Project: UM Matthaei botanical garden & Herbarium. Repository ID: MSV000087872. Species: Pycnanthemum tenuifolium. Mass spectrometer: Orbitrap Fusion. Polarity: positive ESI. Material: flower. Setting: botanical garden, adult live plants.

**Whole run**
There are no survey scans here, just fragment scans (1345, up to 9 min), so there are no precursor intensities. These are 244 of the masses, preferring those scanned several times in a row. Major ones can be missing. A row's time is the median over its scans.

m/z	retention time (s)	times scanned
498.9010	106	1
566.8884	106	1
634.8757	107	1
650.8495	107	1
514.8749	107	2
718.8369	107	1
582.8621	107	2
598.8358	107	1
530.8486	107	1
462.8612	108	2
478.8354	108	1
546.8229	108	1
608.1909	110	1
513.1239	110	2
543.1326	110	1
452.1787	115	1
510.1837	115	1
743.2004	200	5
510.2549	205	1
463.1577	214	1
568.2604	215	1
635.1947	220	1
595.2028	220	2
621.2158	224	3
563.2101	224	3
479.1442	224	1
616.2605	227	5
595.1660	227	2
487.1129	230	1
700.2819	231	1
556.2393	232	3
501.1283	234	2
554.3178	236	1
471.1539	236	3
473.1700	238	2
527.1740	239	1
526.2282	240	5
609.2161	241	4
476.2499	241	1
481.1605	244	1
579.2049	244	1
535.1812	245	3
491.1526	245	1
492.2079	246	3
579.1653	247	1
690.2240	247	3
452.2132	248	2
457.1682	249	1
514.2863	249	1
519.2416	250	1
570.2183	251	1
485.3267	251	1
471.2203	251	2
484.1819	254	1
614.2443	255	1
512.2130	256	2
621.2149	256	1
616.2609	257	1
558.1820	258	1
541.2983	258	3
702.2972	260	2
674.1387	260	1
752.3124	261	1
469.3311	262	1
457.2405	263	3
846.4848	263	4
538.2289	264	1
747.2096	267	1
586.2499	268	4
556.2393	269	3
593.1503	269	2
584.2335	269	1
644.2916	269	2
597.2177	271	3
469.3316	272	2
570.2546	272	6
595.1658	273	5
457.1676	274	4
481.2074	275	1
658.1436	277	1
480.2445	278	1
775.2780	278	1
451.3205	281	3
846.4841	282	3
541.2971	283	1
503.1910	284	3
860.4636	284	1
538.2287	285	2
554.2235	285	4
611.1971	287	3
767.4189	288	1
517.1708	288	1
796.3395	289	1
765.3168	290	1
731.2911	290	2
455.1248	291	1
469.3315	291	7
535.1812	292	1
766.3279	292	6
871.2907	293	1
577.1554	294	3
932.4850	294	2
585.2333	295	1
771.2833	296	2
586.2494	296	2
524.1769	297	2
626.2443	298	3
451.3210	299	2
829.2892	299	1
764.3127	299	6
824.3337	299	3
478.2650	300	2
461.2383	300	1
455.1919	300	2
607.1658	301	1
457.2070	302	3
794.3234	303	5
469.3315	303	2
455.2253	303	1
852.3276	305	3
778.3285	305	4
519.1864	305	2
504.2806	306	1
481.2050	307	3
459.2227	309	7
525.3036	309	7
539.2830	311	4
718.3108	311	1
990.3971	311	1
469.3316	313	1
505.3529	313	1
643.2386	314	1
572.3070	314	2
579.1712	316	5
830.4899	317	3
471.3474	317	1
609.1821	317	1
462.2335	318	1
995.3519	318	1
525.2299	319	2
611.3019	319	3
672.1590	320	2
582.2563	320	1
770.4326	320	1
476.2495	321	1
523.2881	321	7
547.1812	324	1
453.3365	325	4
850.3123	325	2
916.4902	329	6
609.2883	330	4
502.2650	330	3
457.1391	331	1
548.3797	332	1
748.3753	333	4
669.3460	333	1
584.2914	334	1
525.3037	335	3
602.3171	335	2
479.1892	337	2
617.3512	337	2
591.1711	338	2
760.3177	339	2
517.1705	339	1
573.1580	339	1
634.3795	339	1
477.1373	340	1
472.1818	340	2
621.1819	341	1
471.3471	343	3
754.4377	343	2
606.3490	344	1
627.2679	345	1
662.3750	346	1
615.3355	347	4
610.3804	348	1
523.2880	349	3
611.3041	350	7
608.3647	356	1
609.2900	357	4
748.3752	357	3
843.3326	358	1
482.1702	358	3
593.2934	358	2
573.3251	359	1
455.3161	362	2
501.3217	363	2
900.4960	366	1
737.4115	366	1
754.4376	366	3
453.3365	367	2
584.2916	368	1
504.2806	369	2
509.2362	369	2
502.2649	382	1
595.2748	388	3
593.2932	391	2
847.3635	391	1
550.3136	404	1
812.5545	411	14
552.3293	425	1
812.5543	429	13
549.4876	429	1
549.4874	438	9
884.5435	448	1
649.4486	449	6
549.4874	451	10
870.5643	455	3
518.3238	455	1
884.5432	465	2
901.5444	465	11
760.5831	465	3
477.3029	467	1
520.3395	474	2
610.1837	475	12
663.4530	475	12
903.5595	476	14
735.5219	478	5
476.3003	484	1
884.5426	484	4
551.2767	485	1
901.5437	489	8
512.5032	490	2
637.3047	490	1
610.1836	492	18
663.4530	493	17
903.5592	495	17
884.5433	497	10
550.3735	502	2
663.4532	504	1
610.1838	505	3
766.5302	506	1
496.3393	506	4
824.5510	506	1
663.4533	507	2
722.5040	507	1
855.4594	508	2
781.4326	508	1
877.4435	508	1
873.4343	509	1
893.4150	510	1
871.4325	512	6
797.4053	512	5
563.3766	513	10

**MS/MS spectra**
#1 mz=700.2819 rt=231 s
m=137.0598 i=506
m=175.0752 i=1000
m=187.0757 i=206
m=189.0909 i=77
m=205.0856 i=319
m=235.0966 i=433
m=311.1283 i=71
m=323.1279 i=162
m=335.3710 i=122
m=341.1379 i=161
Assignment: Level 2: Pinoresinol diglucoside | C32H42O16 | [M+NH4]+ | COc1cc(C2OCC3C(c4ccc(OC5OC(CO)C(O)C(O)C5O)c(OC)c4)OCC23)ccc1OC1OC(CO)C(O)C(O)C1O Isomers are not excluded. (Lignans, neolignans and related compounds / Lignan glycosides).
Peaks:
137.0598: C8H9O2+
175.0752: C11H11O2+
187.0757: C12H11O2+
189.0909: C12H13O2+
205.0856: C12H13O3+
235.0966: C13H15O4+
311.1283: C19H19O4+
323.1279: C20H19O4+
341.1379: C20H21O5+

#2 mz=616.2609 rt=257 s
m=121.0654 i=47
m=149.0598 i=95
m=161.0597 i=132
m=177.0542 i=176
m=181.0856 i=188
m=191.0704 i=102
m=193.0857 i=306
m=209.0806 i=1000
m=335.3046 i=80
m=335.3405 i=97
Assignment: Tentatively COc1cc(C=CCO)cc(OC)c1OC(CO)C(O)c1cc(OC)c(OC2OC(CO)C(O)C(O)C2O)c(OC)c1 or a related isomer (C28H38O14, [M+NH4]+). (p = 0.52). Class: Lignan glycosides.
Chance of each structure for C28H38O14 [M+NH4]+:
COc1cc(C=CCO)cc(OC)c1OC(CO)C(O)c1cc(OC)c(OC2OC(CO)C(O)C(O)C2O)c(OC)c1: 0.11
COc1cc(C(O)C(COC2OC(CO)C(O)C(O)C2O)Oc2c(OC)cc(C=CCO)cc2OC)cc(OC)c1O: 0.09
COc1cc(C(O)C(CO)Oc2c(OC)cc(C=CCOC3OC(CO)C(O)C(O)C3O)cc2OC)cc(OC)c1O: 0.04
COc1cc(C(O)C(COC2C(O)OC(CO)C(O)C2O)Oc2c(OC)cc(C=CCO)cc2OC)cc(OC)c1O: 0.03
none of these: 0.73
Peaks:
121.0654: C8H9O+
149.0598: C9H9O2+
161.0597: C10H9O2+
177.0542: C10H9O3+
181.0856: C10H13O3+
191.0704: C11H11O3+
193.0857: C11H13O3+
209.0806: C11H13O4+

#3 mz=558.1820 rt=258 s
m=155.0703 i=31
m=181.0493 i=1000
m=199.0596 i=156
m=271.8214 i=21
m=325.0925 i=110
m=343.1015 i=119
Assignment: Tentatively COc1cc(C(=O)OCC2OC(OC(=O)c3cc(OC)c(O)c(OC)c3)C(O)C(O)C2O)cc(OC)c1O or a related isomer (C24H28O14, [M+NH4]+). (p = 0.52). Class: Tannins.
Peaks:
181.0493: C9H9O4+
199.0596: C9H11O5+
325.0925: C15H17O8+
343.1015: C15H19O9+

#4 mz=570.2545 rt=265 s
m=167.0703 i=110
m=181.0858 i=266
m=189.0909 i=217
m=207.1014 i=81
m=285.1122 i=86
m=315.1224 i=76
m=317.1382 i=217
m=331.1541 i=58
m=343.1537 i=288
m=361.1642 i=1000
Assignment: Tentatively COc1cc(C2Oc3c(OC)cc(CCCO)cc3C2COC2OC(CO)C(O)C(O)C2O)cc(OC)c1O or a related isomer (C27H36O12, [M+NH4]+). (p = 0.52). Class: 2-arylbenzofuran flavonoids.
Peaks:
167.0703: C9H11O3+
181.0858: C10H13O3+
189.0909: C12H13O2+
207.1014: C12H15O3+
285.1122: C17H17O4+
315.1224: C18H19O5+
317.1382: C18H21O5+
331.1541: C19H23O5+
343.1537: C20H23O5+
361.1642: C20H25O6+

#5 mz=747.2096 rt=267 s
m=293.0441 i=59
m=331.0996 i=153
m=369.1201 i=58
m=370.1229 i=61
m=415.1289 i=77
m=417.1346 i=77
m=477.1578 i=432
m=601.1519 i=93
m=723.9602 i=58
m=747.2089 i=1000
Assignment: [M+Na]+ of C33H40O18; probably Ligustroflavone, CC1OC(OCC2OC(Oc3cc(O)c4c(=O)cc(-c5ccc(O)cc5)oc4c3)C(OC3OC(C)C(O)C(O)C3O)C(O)C2O)C(O)C(O)C1O or a near isomer. (p = 0.70).
Chance of each structure for C33H40O18 [M+Na]+:
Ligustroflavone, CC1OC(OCC2OC(Oc3cc(O)c4c(=O)cc(-c5ccc(O)cc5)oc4c3)C(OC3OC(C)C(O)C(O)C3O)C(O)C2O)C(O)C(O)C1O: 0.36
CC1OC(OC2C(O)C(C)OC(OCC3OC(Oc4ccc(-c5cc(=O)c6c(O)cc(O)cc6o5)cc4)C(O)C(O)C3O)C2O)C(O)C(O)C1O: 0.03
none of these: 0.61
Peaks:
293.0441: C17H9O5+
331.0996: C12H20NaO9+
369.1201: C17H21O9+
370.1229: C15H23NaO9+•
601.1519: C27H30NaO14+
747.2089: C33H40NaO18+ precursor

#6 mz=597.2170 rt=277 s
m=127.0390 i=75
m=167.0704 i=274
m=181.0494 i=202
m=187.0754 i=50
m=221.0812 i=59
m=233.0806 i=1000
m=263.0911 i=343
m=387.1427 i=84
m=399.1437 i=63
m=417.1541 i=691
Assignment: Tentatively COc1cc(C(=O)C2COC(c3cc(OC)c(OC4OC(CO)C(O)C(O)C4O)c(OC)c3)C2CO)cc(OC)c1O or a related isomer (C28H36O14, [M+H]+). (p = 0.52). Class: Lignan glycosides.
Peaks:
127.0390: C6H7O3+
167.0704: C9H11O3+
181.0494: C9H9O4+
187.0754: C12H11O2+
221.0812: C12H13O4+
233.0806: C13H13O4+
263.0911: C14H15O5+
387.1427: C21H23O7+
399.1437: C22H23O7+
417.1541: C22H25O8+

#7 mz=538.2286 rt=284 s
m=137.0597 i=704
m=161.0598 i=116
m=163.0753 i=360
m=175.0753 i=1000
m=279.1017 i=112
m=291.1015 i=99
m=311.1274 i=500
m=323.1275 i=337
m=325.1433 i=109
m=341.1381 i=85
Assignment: Tentatively COc1cc(C2Oc3c(OC)cc(C=CCO)cc3C2COC2OC(CO)C(O)C(O)C2O)ccc1O or a related isomer (C26H32O11, [M+NH4]+). (p = 0.52). Class: 2-arylbenzofuran flavonoids.
Peaks:
137.0597: C8H9O2+
161.0598: C10H9O2+
163.0753: C10H11O2+
175.0753: C11H11O2+
279.1017: C18H15O3+
291.1015: C19H15O3+
311.1274: C19H19O4+
325.1433: C20H21O4+
341.1381: C20H21O5+

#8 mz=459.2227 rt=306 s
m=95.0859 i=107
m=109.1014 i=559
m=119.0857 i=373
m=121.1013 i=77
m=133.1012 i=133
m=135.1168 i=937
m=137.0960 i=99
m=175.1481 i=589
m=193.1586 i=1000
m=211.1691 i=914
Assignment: Tentatively CC1=CC(=O)CC(C)(C)C1CCC(C)OC1OC(COC(=O)CC(=O)O)C(O)C(O)C1O or a related isomer (C22H34O10, [M+H]+). (p = 0.70). Class: Fatty Acyls.
Peaks:
95.0859: C7H11+
109.1014: C8H13+
119.0857: C9H11+
121.1013: C9H13+
133.1012: C10H13+
135.1168: C10H15+
137.0960: C9H13O+
175.1481: C13H19+
193.1586: C13H21O+
211.1691: C13H23O2+

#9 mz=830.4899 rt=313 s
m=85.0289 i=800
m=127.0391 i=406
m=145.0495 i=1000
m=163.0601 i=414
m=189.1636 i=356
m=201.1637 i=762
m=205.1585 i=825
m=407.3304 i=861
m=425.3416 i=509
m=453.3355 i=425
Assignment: Tentatively CC1(C)CCC2(C(=O)OC3OC(CO)C(O)C(O)C3OC3OC(CO)C(O)C(O)C3O)CCC3(C)C(=CCC4C5(C)CC(O)C(O)C(C)(C)C5CCC43C)C2C1O or a related isomer (C42H68O15, [M+NH4]+). (p = 0.52). Class: Prenol lipids.
Chance of each structure for C42H68O15 [M+NH4]+:
CC1(C)CCC2(C(=O)OC3OC(CO)C(O)C(O)C3OC3OC(CO)C(O)C(O)C3O)CCC3(C)C(=CCC4C5(C)CC(O)C(O)C(C)(C)C5CCC43C)C2C1O: 0.33
CC1(C)CCC2(C(=O)OC3OC(COC4OC(CO)C(O)C(O)C4O)C(O)C(O)C3O)CCC3(C)C(=CCC4C5(C)CC(O)C(O)C(C)(C)C5CCC43C)C2C1O: 0.03
none of these: 0.64
Peaks:
85.0289: C4H5O2+
127.0391: C6H7O3+
145.0495: C6H9O4+
163.0601: C6H11O5+
189.1636: C14H21+
201.1637: C15H21+
205.1585: C14H21O+
407.3304: C29H43O+
425.3416: C29H45O2+
453.3355: C30H45O3+

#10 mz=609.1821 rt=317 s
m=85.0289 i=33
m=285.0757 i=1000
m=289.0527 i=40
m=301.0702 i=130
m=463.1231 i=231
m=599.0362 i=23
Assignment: Tentatively COc1ccc(-c2oc3cc(OC4OC(CO)C(O)C(O)C4OC4OC(C)C(O)C(O)C4O)cc(O)c3c(=O)c2O)cc1 or a related isomer (C28H32O15, [M+H]+). (p = 0.51).
Peaks:
285.0757: C16H13O5+
301.0702: C16H13O6+
463.1231: C22H23O11+

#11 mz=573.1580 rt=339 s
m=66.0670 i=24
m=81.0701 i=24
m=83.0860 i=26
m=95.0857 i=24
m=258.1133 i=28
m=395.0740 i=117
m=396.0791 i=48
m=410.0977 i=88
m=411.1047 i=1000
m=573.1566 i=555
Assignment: Tentatively COc1ccc(-c2oc3c(OC)c(OC)cc(OC)c3c(=O)c2OC2OC(CO)C(O)C(O)C2O)cc1OC or a related isomer (C26H30O13, [M+Na]+). (p = 0.51). Class: Flavonoids.
Peaks:
395.0740: C19H16NaO8+
411.1047: C20H20NaO8+
573.1566: C26H30NaO13+ precursor

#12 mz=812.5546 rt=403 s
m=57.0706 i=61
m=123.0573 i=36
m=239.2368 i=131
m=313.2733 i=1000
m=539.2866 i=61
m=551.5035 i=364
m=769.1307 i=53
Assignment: The fragments point to sulfoquinovosyldiacylglycerol: SQDG 16:0_16:0, C41H78O12S, [M+NH4]+. The spectrum gives chain length, not branching or attachment site.
Peaks:
57.0706: C4H9+
239.2368: C16H31O+
313.2733: C19H37O3+
539.2866: C25H47O10S+
551.5035: C35H67O4+

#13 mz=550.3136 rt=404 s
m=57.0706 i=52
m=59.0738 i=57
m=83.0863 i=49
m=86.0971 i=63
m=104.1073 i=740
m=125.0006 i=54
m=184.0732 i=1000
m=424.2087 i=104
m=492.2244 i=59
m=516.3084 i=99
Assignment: Tentatively the lipid LPC 18:3;O2 (C26H48NO9P, [M+H]+). (p = 0.76).
Peaks:
57.0706: C4H9+
83.0863: C6H11+
86.0971: C5H12N+
104.1073: C5H14NO+
125.0006: C2H6O4P+
184.0732: C5H15NO4P+
424.2087: C18H35NO8P+

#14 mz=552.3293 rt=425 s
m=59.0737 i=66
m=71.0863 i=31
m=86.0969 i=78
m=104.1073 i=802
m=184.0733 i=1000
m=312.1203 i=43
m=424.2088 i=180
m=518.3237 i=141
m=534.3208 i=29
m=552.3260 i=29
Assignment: Tentatively the lipid LPC 18:2;O2 (C26H50NO9P, [M+H]+). (p = 0.89).
Peaks:
86.0969: C5H12N+
104.1073: C5H14NO+
184.0733: C5H15NO4P+
312.1203: C11H23NO7P+
424.2088: C18H35NO8P+
552.3260: C26H51NO9P+ precursor

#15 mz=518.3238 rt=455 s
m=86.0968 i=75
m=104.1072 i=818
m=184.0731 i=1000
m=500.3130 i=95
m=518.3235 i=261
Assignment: LPC 18:3, C26H48NO7P, [M+H]+; lysophosphatidylcholine by its class-specific fragments.
Peaks:
86.0968: C5H12N+
104.1072: C5H14NO+
184.0731: C5H15NO4P+
500.3130: C26H47NO6P+
518.3235: C26H49NO7P+ precursor

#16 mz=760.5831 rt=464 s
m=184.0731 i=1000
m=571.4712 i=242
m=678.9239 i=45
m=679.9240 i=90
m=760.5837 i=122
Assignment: [M+H]+ of PC 34:1, C42H82NO8P (rule-based lipid annotation).
Peaks:
184.0731: C5H15NO4P+
760.5837: C42H83NO8P+ precursor

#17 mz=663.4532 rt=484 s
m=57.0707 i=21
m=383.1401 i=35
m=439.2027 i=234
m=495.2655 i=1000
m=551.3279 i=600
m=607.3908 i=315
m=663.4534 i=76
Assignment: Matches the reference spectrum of Tris(2,4-di-tert-butylphenyl)phosphate. Formula C42H63O4P, ion [M+H]+, structure CC(C)(C)c1ccc(OP(=O)(Oc2ccc(C(C)(C)C)cc2C(C)(C)C)Oc2ccc(C(C)(C)C)cc2C(C)(C)C)c(C(C)(C)C)c1. (Organic acids and derivatives > Organic phosphoric acids and derivatives).
Peaks:
383.1401: C22H24O4P+
439.2027: C26H32O4P+
495.2655: C30H40O4P+
551.3279: C34H48O4P+
607.3908: C38H56O4P+
663.4534: C42H64O4P+ precursor

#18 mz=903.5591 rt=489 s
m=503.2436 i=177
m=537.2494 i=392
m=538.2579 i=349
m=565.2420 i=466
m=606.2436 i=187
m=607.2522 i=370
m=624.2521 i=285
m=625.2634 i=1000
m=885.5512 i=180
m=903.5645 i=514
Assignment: Tentatively C=Cc1c(C)c2cc3nc(c4c5nc(cc6[nH]c(cc1[nH]2)c(C)c6CC)C(C)=C5C(=O)OC4(O)C(=O)OC)C(CCC(=O)OCC=C(C)CCCC(C)CCCC(C)CCCC(C)C)C3C or a related isomer (C55H74N4O7, [M+H]+). (p = 0.61). Class: Tetrapyrroles and derivatives.
Peaks:
537.2494: C32H33N4O4+
538.2579: C34H36NO5+
565.2420: C33H33N4O5+
607.2522: C35H35N4O6+
625.2634: C35H37N4O7+
885.5512: C55H73N4O6+
903.5645: C55H75N4O7+ precursor

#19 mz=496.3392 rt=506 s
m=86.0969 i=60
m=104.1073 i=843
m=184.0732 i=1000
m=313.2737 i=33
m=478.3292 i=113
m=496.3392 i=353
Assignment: Lipid: LPC 16:0 (C24H50NO7P, [M+H]+).
Peaks:
86.0969: C5H12N+
104.1073: C5H14NO+
184.0732: C5H15NO4P+
478.3292: C24H49NO6P+
496.3392: C24H51NO7P+ precursor

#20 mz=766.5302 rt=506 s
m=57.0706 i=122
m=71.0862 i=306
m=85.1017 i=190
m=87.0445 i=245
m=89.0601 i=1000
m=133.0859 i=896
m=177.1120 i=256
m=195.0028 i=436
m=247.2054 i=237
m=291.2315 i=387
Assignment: Tentatively CCCCCCCCCc1ccc(OCCOCCOCCOCCOCCOCCOCCOCCOCCOCCOCCOCCO)cc1 or a related isomer (C39H72O13, [M+NH4]+). (p = 0.52).
Chance of each structure for C39H72O13 [M+NH4]+:
CCCCCCCCCc1ccc(OCCOCCOCCOCCOCCOCCOCCOCCOCCOCCOCCOCCO)cc1: 0.33
CCCCCCC(C)(C)c1ccc(OCCOCCOCCOCCOCCOCCOCCOCCOCCOCCOCCOCCO)cc1: 0.04
none of these: 0.63
Peaks:
57.0706: C4H9+
71.0862: C5H11+
85.1017: C6H13+
87.0445: C4H7O2+
89.0601: C4H9O2+
133.0859: C6H13O3+
177.1120: C8H17O4+
247.2054: C17H27O+
291.2315: C19H31O2+

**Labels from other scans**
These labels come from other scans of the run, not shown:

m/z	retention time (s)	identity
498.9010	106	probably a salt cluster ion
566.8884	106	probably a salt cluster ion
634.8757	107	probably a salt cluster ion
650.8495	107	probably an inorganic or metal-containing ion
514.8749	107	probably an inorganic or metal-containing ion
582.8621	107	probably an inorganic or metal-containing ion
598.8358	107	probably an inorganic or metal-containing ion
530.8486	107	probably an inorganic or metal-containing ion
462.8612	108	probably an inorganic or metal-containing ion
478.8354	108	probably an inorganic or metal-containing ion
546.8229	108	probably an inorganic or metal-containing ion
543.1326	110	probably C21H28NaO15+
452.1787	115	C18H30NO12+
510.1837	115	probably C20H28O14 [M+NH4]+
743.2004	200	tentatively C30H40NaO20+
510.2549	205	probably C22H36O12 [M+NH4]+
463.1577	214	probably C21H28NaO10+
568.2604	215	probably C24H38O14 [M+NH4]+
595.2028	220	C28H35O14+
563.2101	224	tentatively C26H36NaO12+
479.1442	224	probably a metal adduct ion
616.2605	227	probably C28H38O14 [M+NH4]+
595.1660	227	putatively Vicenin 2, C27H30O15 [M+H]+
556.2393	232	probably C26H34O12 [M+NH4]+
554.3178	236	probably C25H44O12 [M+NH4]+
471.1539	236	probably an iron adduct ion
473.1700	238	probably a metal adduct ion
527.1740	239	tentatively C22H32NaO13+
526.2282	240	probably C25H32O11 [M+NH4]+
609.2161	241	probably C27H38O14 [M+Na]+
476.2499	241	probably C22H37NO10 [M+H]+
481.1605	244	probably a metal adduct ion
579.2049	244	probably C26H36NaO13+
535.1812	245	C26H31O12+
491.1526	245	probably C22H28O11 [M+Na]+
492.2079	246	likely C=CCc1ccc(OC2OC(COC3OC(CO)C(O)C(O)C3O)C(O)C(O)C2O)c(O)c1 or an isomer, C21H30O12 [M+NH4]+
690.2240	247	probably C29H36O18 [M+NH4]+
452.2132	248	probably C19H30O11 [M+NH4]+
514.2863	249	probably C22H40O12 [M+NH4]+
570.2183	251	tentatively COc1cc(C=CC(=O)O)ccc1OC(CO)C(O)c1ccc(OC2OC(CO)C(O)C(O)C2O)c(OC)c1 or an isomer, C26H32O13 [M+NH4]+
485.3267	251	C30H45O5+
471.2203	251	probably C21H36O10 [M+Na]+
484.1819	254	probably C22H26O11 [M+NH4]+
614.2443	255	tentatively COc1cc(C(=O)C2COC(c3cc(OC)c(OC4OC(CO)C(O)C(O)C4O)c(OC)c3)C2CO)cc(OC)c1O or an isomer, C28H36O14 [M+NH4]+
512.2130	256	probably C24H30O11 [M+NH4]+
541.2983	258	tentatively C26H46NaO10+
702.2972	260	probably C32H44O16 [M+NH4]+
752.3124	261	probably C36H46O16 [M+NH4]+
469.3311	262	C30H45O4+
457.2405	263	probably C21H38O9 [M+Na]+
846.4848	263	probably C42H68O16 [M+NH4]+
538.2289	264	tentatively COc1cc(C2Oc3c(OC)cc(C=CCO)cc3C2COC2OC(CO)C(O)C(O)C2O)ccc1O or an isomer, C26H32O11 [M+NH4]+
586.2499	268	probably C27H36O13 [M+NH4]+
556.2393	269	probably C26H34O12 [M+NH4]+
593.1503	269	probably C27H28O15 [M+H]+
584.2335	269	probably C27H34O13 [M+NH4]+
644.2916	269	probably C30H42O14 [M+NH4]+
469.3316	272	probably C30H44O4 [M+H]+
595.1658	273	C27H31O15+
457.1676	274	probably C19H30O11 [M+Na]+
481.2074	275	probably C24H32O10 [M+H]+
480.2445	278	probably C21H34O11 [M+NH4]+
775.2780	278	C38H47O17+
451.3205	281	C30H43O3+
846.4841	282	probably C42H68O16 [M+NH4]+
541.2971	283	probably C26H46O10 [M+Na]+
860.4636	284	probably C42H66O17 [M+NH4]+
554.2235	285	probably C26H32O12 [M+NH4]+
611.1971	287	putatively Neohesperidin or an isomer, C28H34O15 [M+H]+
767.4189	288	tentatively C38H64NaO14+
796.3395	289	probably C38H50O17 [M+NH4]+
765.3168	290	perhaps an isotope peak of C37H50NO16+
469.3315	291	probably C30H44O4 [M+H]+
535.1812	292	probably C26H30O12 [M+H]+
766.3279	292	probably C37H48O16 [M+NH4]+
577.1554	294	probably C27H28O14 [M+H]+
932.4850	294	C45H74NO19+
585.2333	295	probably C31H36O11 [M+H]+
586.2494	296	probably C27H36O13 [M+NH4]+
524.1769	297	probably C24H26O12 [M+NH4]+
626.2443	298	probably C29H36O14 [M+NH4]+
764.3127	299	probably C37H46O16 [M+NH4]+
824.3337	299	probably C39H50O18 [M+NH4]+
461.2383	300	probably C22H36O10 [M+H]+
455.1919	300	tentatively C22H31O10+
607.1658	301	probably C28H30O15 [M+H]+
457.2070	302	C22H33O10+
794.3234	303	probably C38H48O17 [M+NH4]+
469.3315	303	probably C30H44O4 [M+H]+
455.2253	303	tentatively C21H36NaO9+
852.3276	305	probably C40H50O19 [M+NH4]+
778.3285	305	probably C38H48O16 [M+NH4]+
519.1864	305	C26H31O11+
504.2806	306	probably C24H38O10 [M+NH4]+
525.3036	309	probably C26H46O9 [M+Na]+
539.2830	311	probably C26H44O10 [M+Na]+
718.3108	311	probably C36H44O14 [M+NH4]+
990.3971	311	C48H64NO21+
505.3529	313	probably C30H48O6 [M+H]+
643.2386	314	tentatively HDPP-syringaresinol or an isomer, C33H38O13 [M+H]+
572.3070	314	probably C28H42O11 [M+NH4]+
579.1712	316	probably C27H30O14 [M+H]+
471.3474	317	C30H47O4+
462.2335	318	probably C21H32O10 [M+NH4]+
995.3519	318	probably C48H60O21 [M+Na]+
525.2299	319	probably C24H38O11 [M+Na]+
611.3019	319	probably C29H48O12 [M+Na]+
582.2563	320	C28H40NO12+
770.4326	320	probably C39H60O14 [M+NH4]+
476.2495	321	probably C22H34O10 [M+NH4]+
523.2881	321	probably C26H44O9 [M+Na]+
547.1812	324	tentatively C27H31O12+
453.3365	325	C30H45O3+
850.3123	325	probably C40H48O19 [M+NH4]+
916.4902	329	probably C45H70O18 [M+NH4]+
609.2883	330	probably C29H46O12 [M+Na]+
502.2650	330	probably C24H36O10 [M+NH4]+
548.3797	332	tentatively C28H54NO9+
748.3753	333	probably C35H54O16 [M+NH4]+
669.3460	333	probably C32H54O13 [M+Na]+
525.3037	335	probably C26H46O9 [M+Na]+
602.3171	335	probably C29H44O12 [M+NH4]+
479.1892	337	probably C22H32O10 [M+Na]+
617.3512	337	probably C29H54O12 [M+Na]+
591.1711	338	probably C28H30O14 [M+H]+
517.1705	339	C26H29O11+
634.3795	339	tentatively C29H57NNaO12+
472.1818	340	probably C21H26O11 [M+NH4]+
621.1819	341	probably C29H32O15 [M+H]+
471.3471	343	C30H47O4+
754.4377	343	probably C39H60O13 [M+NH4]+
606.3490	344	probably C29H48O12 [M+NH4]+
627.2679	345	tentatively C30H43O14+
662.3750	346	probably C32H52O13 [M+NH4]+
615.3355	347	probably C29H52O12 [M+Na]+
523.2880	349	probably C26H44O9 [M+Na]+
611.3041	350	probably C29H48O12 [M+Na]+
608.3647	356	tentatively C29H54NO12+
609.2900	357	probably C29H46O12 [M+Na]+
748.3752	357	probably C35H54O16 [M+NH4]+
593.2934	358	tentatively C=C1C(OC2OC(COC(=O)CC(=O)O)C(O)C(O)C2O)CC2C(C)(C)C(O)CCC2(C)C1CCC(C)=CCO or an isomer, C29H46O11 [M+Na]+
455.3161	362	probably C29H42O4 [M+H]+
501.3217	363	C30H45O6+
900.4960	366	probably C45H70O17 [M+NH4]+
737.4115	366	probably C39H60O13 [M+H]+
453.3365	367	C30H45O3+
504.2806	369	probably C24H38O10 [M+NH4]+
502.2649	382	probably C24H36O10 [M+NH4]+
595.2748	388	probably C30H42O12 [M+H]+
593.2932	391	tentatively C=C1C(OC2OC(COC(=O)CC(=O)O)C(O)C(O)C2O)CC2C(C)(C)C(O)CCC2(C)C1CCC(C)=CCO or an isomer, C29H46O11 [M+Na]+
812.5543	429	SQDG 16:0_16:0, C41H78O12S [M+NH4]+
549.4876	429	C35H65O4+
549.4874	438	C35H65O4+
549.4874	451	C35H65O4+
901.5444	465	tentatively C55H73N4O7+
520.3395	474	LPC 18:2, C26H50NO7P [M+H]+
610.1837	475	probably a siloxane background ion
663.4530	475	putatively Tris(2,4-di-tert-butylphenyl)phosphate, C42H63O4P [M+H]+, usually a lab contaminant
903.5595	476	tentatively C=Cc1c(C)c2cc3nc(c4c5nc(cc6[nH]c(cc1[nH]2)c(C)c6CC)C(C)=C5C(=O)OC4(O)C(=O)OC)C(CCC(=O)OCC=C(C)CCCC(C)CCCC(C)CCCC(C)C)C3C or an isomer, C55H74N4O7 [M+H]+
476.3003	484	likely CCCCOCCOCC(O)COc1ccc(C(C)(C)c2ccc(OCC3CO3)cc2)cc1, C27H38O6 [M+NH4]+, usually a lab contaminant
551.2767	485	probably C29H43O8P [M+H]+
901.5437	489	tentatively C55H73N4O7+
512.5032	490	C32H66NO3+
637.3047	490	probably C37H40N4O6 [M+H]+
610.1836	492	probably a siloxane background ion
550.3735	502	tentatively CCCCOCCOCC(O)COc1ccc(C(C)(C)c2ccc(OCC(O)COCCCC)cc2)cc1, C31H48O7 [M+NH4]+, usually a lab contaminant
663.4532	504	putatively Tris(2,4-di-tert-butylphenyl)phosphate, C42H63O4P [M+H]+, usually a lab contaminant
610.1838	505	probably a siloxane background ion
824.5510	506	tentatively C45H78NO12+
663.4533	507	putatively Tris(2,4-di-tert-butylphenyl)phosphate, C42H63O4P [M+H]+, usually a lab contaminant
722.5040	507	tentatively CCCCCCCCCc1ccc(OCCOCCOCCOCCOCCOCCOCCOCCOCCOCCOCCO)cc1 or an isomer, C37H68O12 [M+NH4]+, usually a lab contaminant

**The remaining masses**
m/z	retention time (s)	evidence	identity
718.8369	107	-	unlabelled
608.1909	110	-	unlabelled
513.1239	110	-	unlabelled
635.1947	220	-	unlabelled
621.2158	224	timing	probably [M+Na]+ of the molecule that gives 616.2605 (C28H38O14)
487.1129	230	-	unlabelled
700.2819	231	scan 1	putatively Pinoresinol diglucoside or an isomer, C32H42O16 [M+NH4]+
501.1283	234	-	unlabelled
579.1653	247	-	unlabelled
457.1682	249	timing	probably [M+Na]+ of the molecule that gives 452.2132 (C19H30O11)
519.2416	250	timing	probably [M+Na]+ of the molecule that gives 514.2863 (C22H40O12)
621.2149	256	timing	probably [M+Na]+ of the molecule that gives 616.2609 (C28H38O14)
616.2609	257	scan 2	tentatively COc1cc(C=CCO)cc(OC)c1OC(CO)C(O)c1cc(OC)c(OC2OC(CO)C(O)C(O)C2O)c(OC)c1 or an isomer, C28H38O14 [M+NH4]+
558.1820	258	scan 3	tentatively COc1cc(C(=O)OCC2OC(OC(=O)c3cc(OC)c(O)c(OC)c3)C(O)C(O)C2O)cc(OC)c1O or an isomer, C24H28O14 [M+NH4]+
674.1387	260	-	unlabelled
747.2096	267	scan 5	likely Ligustroflavone or an isomer, C33H40O18 [M+Na]+
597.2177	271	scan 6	tentatively COc1cc(C(=O)C2COC(c3cc(OC)c(OC4OC(CO)C(O)C(O)C4O)c(OC)c3)C2CO)cc(OC)c1O or an isomer, C28H36O14 [M+H]+
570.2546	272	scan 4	tentatively COc1cc(C2Oc3c(OC)cc(CCCO)cc3C2COC2OC(CO)C(O)C(O)C2O)cc(OC)c1O or an isomer, C27H36O12 [M+NH4]+
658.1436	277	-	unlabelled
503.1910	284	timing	probably [M+H-H2O]+ of the molecule that gives 538.2287 (C26H32O11)
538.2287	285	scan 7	tentatively COc1cc(C2Oc3c(OC)cc(C=CCO)cc3C2COC2OC(CO)C(O)C(O)C2O)ccc1O or an isomer, C26H32O11 [M+NH4]+
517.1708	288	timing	probably [M+H-H2O]+ of the molecule that gives 535.1812 (C26H30O12)
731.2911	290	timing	probably [M+H-H2O]+ of the molecule that gives 766.3279 (C37H48O16)
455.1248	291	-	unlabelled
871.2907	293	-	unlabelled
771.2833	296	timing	probably [M+Na]+ of the molecule that gives 766.3279 (C37H48O16)
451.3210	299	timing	probably [M+H-H2O]+ of the molecule that gives 469.3315 (C30H44O4)
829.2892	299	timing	probably [M+Na]+ of the molecule that gives 824.3337 (C39H50O18)
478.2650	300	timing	probably [M+NH4]+ of the molecule that gives 461.2383 (C22H36O10)
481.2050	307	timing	probably [M+Na]+ of the molecule that gives 459.2227 (C22H34O10)
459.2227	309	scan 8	tentatively CC1=CC(=O)CC(C)(C)C1CCC(C)OC1OC(COC(=O)CC(=O)O)C(O)C(O)C1O or an isomer, C22H34O10 [M+H]+
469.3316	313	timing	probably [M+H-2H2O]+ of the molecule that gives 505.3529 (C30H48O6)
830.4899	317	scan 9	tentatively CC1(C)CCC2(C(=O)OC3OC(CO)C(O)C(O)C3OC3OC(CO)C(O)C(O)C3O)CCC3(C)C(=CCC4C5(C)CC(O)C(O)C(C)(C)C5CCC43C)C2C1O or an isomer, C42H68O15 [M+NH4]+
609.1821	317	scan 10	tentatively COc1ccc(-c2oc3cc(OC4OC(CO)C(O)C(O)C4OC4OC(C)C(O)C(O)C4O)cc(O)c3c(=O)c2O)cc1 or an isomer, C28H32O15 [M+H]+
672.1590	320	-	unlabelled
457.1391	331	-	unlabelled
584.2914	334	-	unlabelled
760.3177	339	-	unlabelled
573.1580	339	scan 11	tentatively COc1ccc(-c2oc3c(OC)c(OC)cc(OC)c3c(=O)c2OC2OC(CO)C(O)C(O)C2O)cc1OC or an isomer, C26H30O13 [M+Na]+
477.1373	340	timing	probably [M+Na]+ of the molecule that gives 472.1818 (C21H26O11)
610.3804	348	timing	probably [M+NH4]+ of the molecule that gives 615.3355 (C29H52O12)
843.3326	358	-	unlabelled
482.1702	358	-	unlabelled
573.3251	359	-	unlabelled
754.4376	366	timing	probably [M+NH4]+ of the molecule that gives 737.4115 (C39H60O13)
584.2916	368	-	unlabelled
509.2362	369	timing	probably [M+Na]+ of the molecule that gives 504.2806 (C24H38O10)
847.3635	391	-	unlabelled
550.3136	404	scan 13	tentatively LPC 18:3;O2, C26H48NO9P [M+H]+
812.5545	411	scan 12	SQDG 16:0_16:0, C41H78O12S [M+NH4]+
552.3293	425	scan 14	tentatively LPC 18:2;O2, C26H50NO9P [M+H]+
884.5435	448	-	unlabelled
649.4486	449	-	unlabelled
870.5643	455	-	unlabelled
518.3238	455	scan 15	LPC 18:3, C26H48NO7P [M+H]+
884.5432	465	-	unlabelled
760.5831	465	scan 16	PC 34:1, C42H82NO8P [M+H]+
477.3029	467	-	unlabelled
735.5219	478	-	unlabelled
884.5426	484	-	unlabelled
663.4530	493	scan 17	putatively Tris(2,4-di-tert-butylphenyl)phosphate, C42H63O4P [M+H]+, usually a lab contaminant
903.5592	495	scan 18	tentatively C=Cc1c(C)c2cc3nc(c4c5nc(cc6[nH]c(cc1[nH]2)c(C)c6CC)C(C)=C5C(=O)OC4(O)C(=O)OC)C(CCC(=O)OCC=C(C)CCCC(C)CCCC(C)CCCC(C)C)C3C or an isomer, C55H74N4O7 [M+H]+
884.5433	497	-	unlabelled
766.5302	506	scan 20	tentatively CCCCCCCCCc1ccc(OCCOCCOCCOCCOCCOCCOCCOCCOCCOCCOCCOCCO)cc1 or an isomer, C39H72O13 [M+NH4]+, usually a lab contaminant
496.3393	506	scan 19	LPC 16:0, C24H50NO7P [M+H]+
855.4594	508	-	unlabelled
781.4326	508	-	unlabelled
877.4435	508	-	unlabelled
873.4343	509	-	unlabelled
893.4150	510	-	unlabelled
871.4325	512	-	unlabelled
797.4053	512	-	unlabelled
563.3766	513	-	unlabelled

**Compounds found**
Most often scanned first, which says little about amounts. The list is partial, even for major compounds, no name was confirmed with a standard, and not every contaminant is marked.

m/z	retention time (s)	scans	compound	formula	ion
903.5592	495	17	tentatively C=Cc1c(C)c2cc3nc(c4c5nc(cc6[nH]c(cc1[nH]2)c(C)c6CC)C(C)=C5C(=O)OC4(O)C(=O)OC)C(CCC(=O)OCC=C(C)CCCC(C)CCCC(C)CCCC(C)C)C3C or an isomer	C55H74N4O7	[M+H]+
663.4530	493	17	putatively Tris(2,4-di-tert-butylphenyl)phosphate, usually a lab contaminant	C42H63O4P	[M+H]+
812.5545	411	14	SQDG 16:0_16:0	C41H78O12S	[M+NH4]+
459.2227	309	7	tentatively CC1=CC(=O)CC(C)(C)C1CCC(C)OC1OC(COC(=O)CC(=O)O)C(O)C(O)C1O or an isomer	C22H34O10	[M+H]+
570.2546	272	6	tentatively COc1cc(C2Oc3c(OC)cc(CCCO)cc3C2COC2OC(CO)C(O)C(O)C2O)cc(OC)c1O or an isomer	C27H36O12	[M+NH4]+
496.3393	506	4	LPC 16:0	C24H50NO7P	[M+H]+
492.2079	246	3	likely C=CCc1ccc(OC2OC(COC3OC(CO)C(O)C(O)C3O)C(O)C(O)C2O)c(O)c1 or an isomer	C21H30O12	[M+NH4]+
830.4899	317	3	tentatively CC1(C)CCC2(C(=O)OC3OC(CO)C(O)C(O)C3OC3OC(CO)C(O)C(O)C3O)CCC3(C)C(=CCC4C5(C)CC(O)C(O)C(C)(C)C5CCC43C)C2C1O or an isomer	C42H68O15	[M+NH4]+
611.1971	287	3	putatively Neohesperidin or an isomer	C28H34O15	[M+H]+
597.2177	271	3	tentatively COc1cc(C(=O)C2COC(c3cc(OC)c(OC4OC(CO)C(O)C(O)C4O)c(OC)c3)C2CO)cc(OC)c1O or an isomer	C28H36O14	[M+H]+
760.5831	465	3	PC 34:1	C42H82NO8P	[M+H]+
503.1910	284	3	tentatively COc1cc(C2Oc3c(OC)cc(C=CCO)cc3C2COC2OC(CO)C(O)C(O)C2O)ccc1O or an isomer	C26H32O11	probably [M+H-H2O]+
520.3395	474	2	LPC 18:2	C26H50NO7P	[M+H]+
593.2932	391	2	tentatively C=C1C(OC2OC(COC(=O)CC(=O)O)C(O)C(O)C2O)CC2C(C)(C)C(O)CCC2(C)C1CCC(C)=CCO or an isomer	C29H46O11	[M+Na]+
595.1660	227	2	putatively Vicenin 2	C27H30O15	[M+H]+
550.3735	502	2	tentatively CCCCOCCOCC(O)COc1ccc(C(C)(C)c2ccc(OCC(O)COCCCC)cc2)cc1, usually a lab contaminant	C31H48O7	[M+NH4]+
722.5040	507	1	tentatively CCCCCCCCCc1ccc(OCCOCCOCCOCCOCCOCCOCCOCCOCCOCCOCCO)cc1 or an isomer, usually a lab contaminant	C37H68O12	[M+NH4]+
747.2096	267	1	likely Ligustroflavone or an isomer	C33H40O18	[M+Na]+
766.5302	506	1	tentatively CCCCCCCCCc1ccc(OCCOCCOCCOCCOCCOCCOCCOCCOCCOCCOCCOCCO)cc1 or an isomer, usually a lab contaminant	C39H72O13	[M+NH4]+
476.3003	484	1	likely CCCCOCCOCC(O)COc1ccc(C(C)(C)c2ccc(OCC3CO3)cc2)cc1, usually a lab contaminant	C27H38O6	[M+NH4]+
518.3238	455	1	LPC 18:3	C26H48NO7P	[M+H]+
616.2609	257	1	tentatively COc1cc(C=CCO)cc(OC)c1OC(CO)C(O)c1cc(OC)c(OC2OC(CO)C(O)C(O)C2O)c(OC)c1 or an isomer	C28H38O14	[M+NH4]+
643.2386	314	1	tentatively HDPP-syringaresinol or an isomer	C33H38O13	[M+H]+
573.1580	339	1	tentatively COc1ccc(-c2oc3c(OC)c(OC)cc(OC)c3c(=O)c2OC2OC(CO)C(O)C(O)C2O)cc1OC or an isomer	C26H30O13	[M+Na]+
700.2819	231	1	putatively Pinoresinol diglucoside or an isomer	C32H42O16	[M+NH4]+
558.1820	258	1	tentatively COc1cc(C(=O)OCC2OC(OC(=O)c3cc(OC)c(O)c(OC)c3)C(O)C(O)C2O)cc(OC)c1O or an isomer	C24H28O14	[M+NH4]+
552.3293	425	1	tentatively LPC 18:2;O2	C26H50NO9P	[M+H]+
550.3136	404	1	tentatively LPC 18:3;O2	C26H48NO9P	[M+H]+
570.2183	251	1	tentatively COc1cc(C=CC(=O)O)ccc1OC(CO)C(O)c1ccc(OC2OC(CO)C(O)C(O)C2O)c(OC)c1 or an isomer	C26H32O13	[M+NH4]+
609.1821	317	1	tentatively COc1ccc(-c2oc3cc(OC4OC(CO)C(O)C(O)C4OC4OC(C)C(O)C(O)C4O)cc(O)c3c(=O)c2O)cc1 or an isomer	C28H32O15	[M+H]+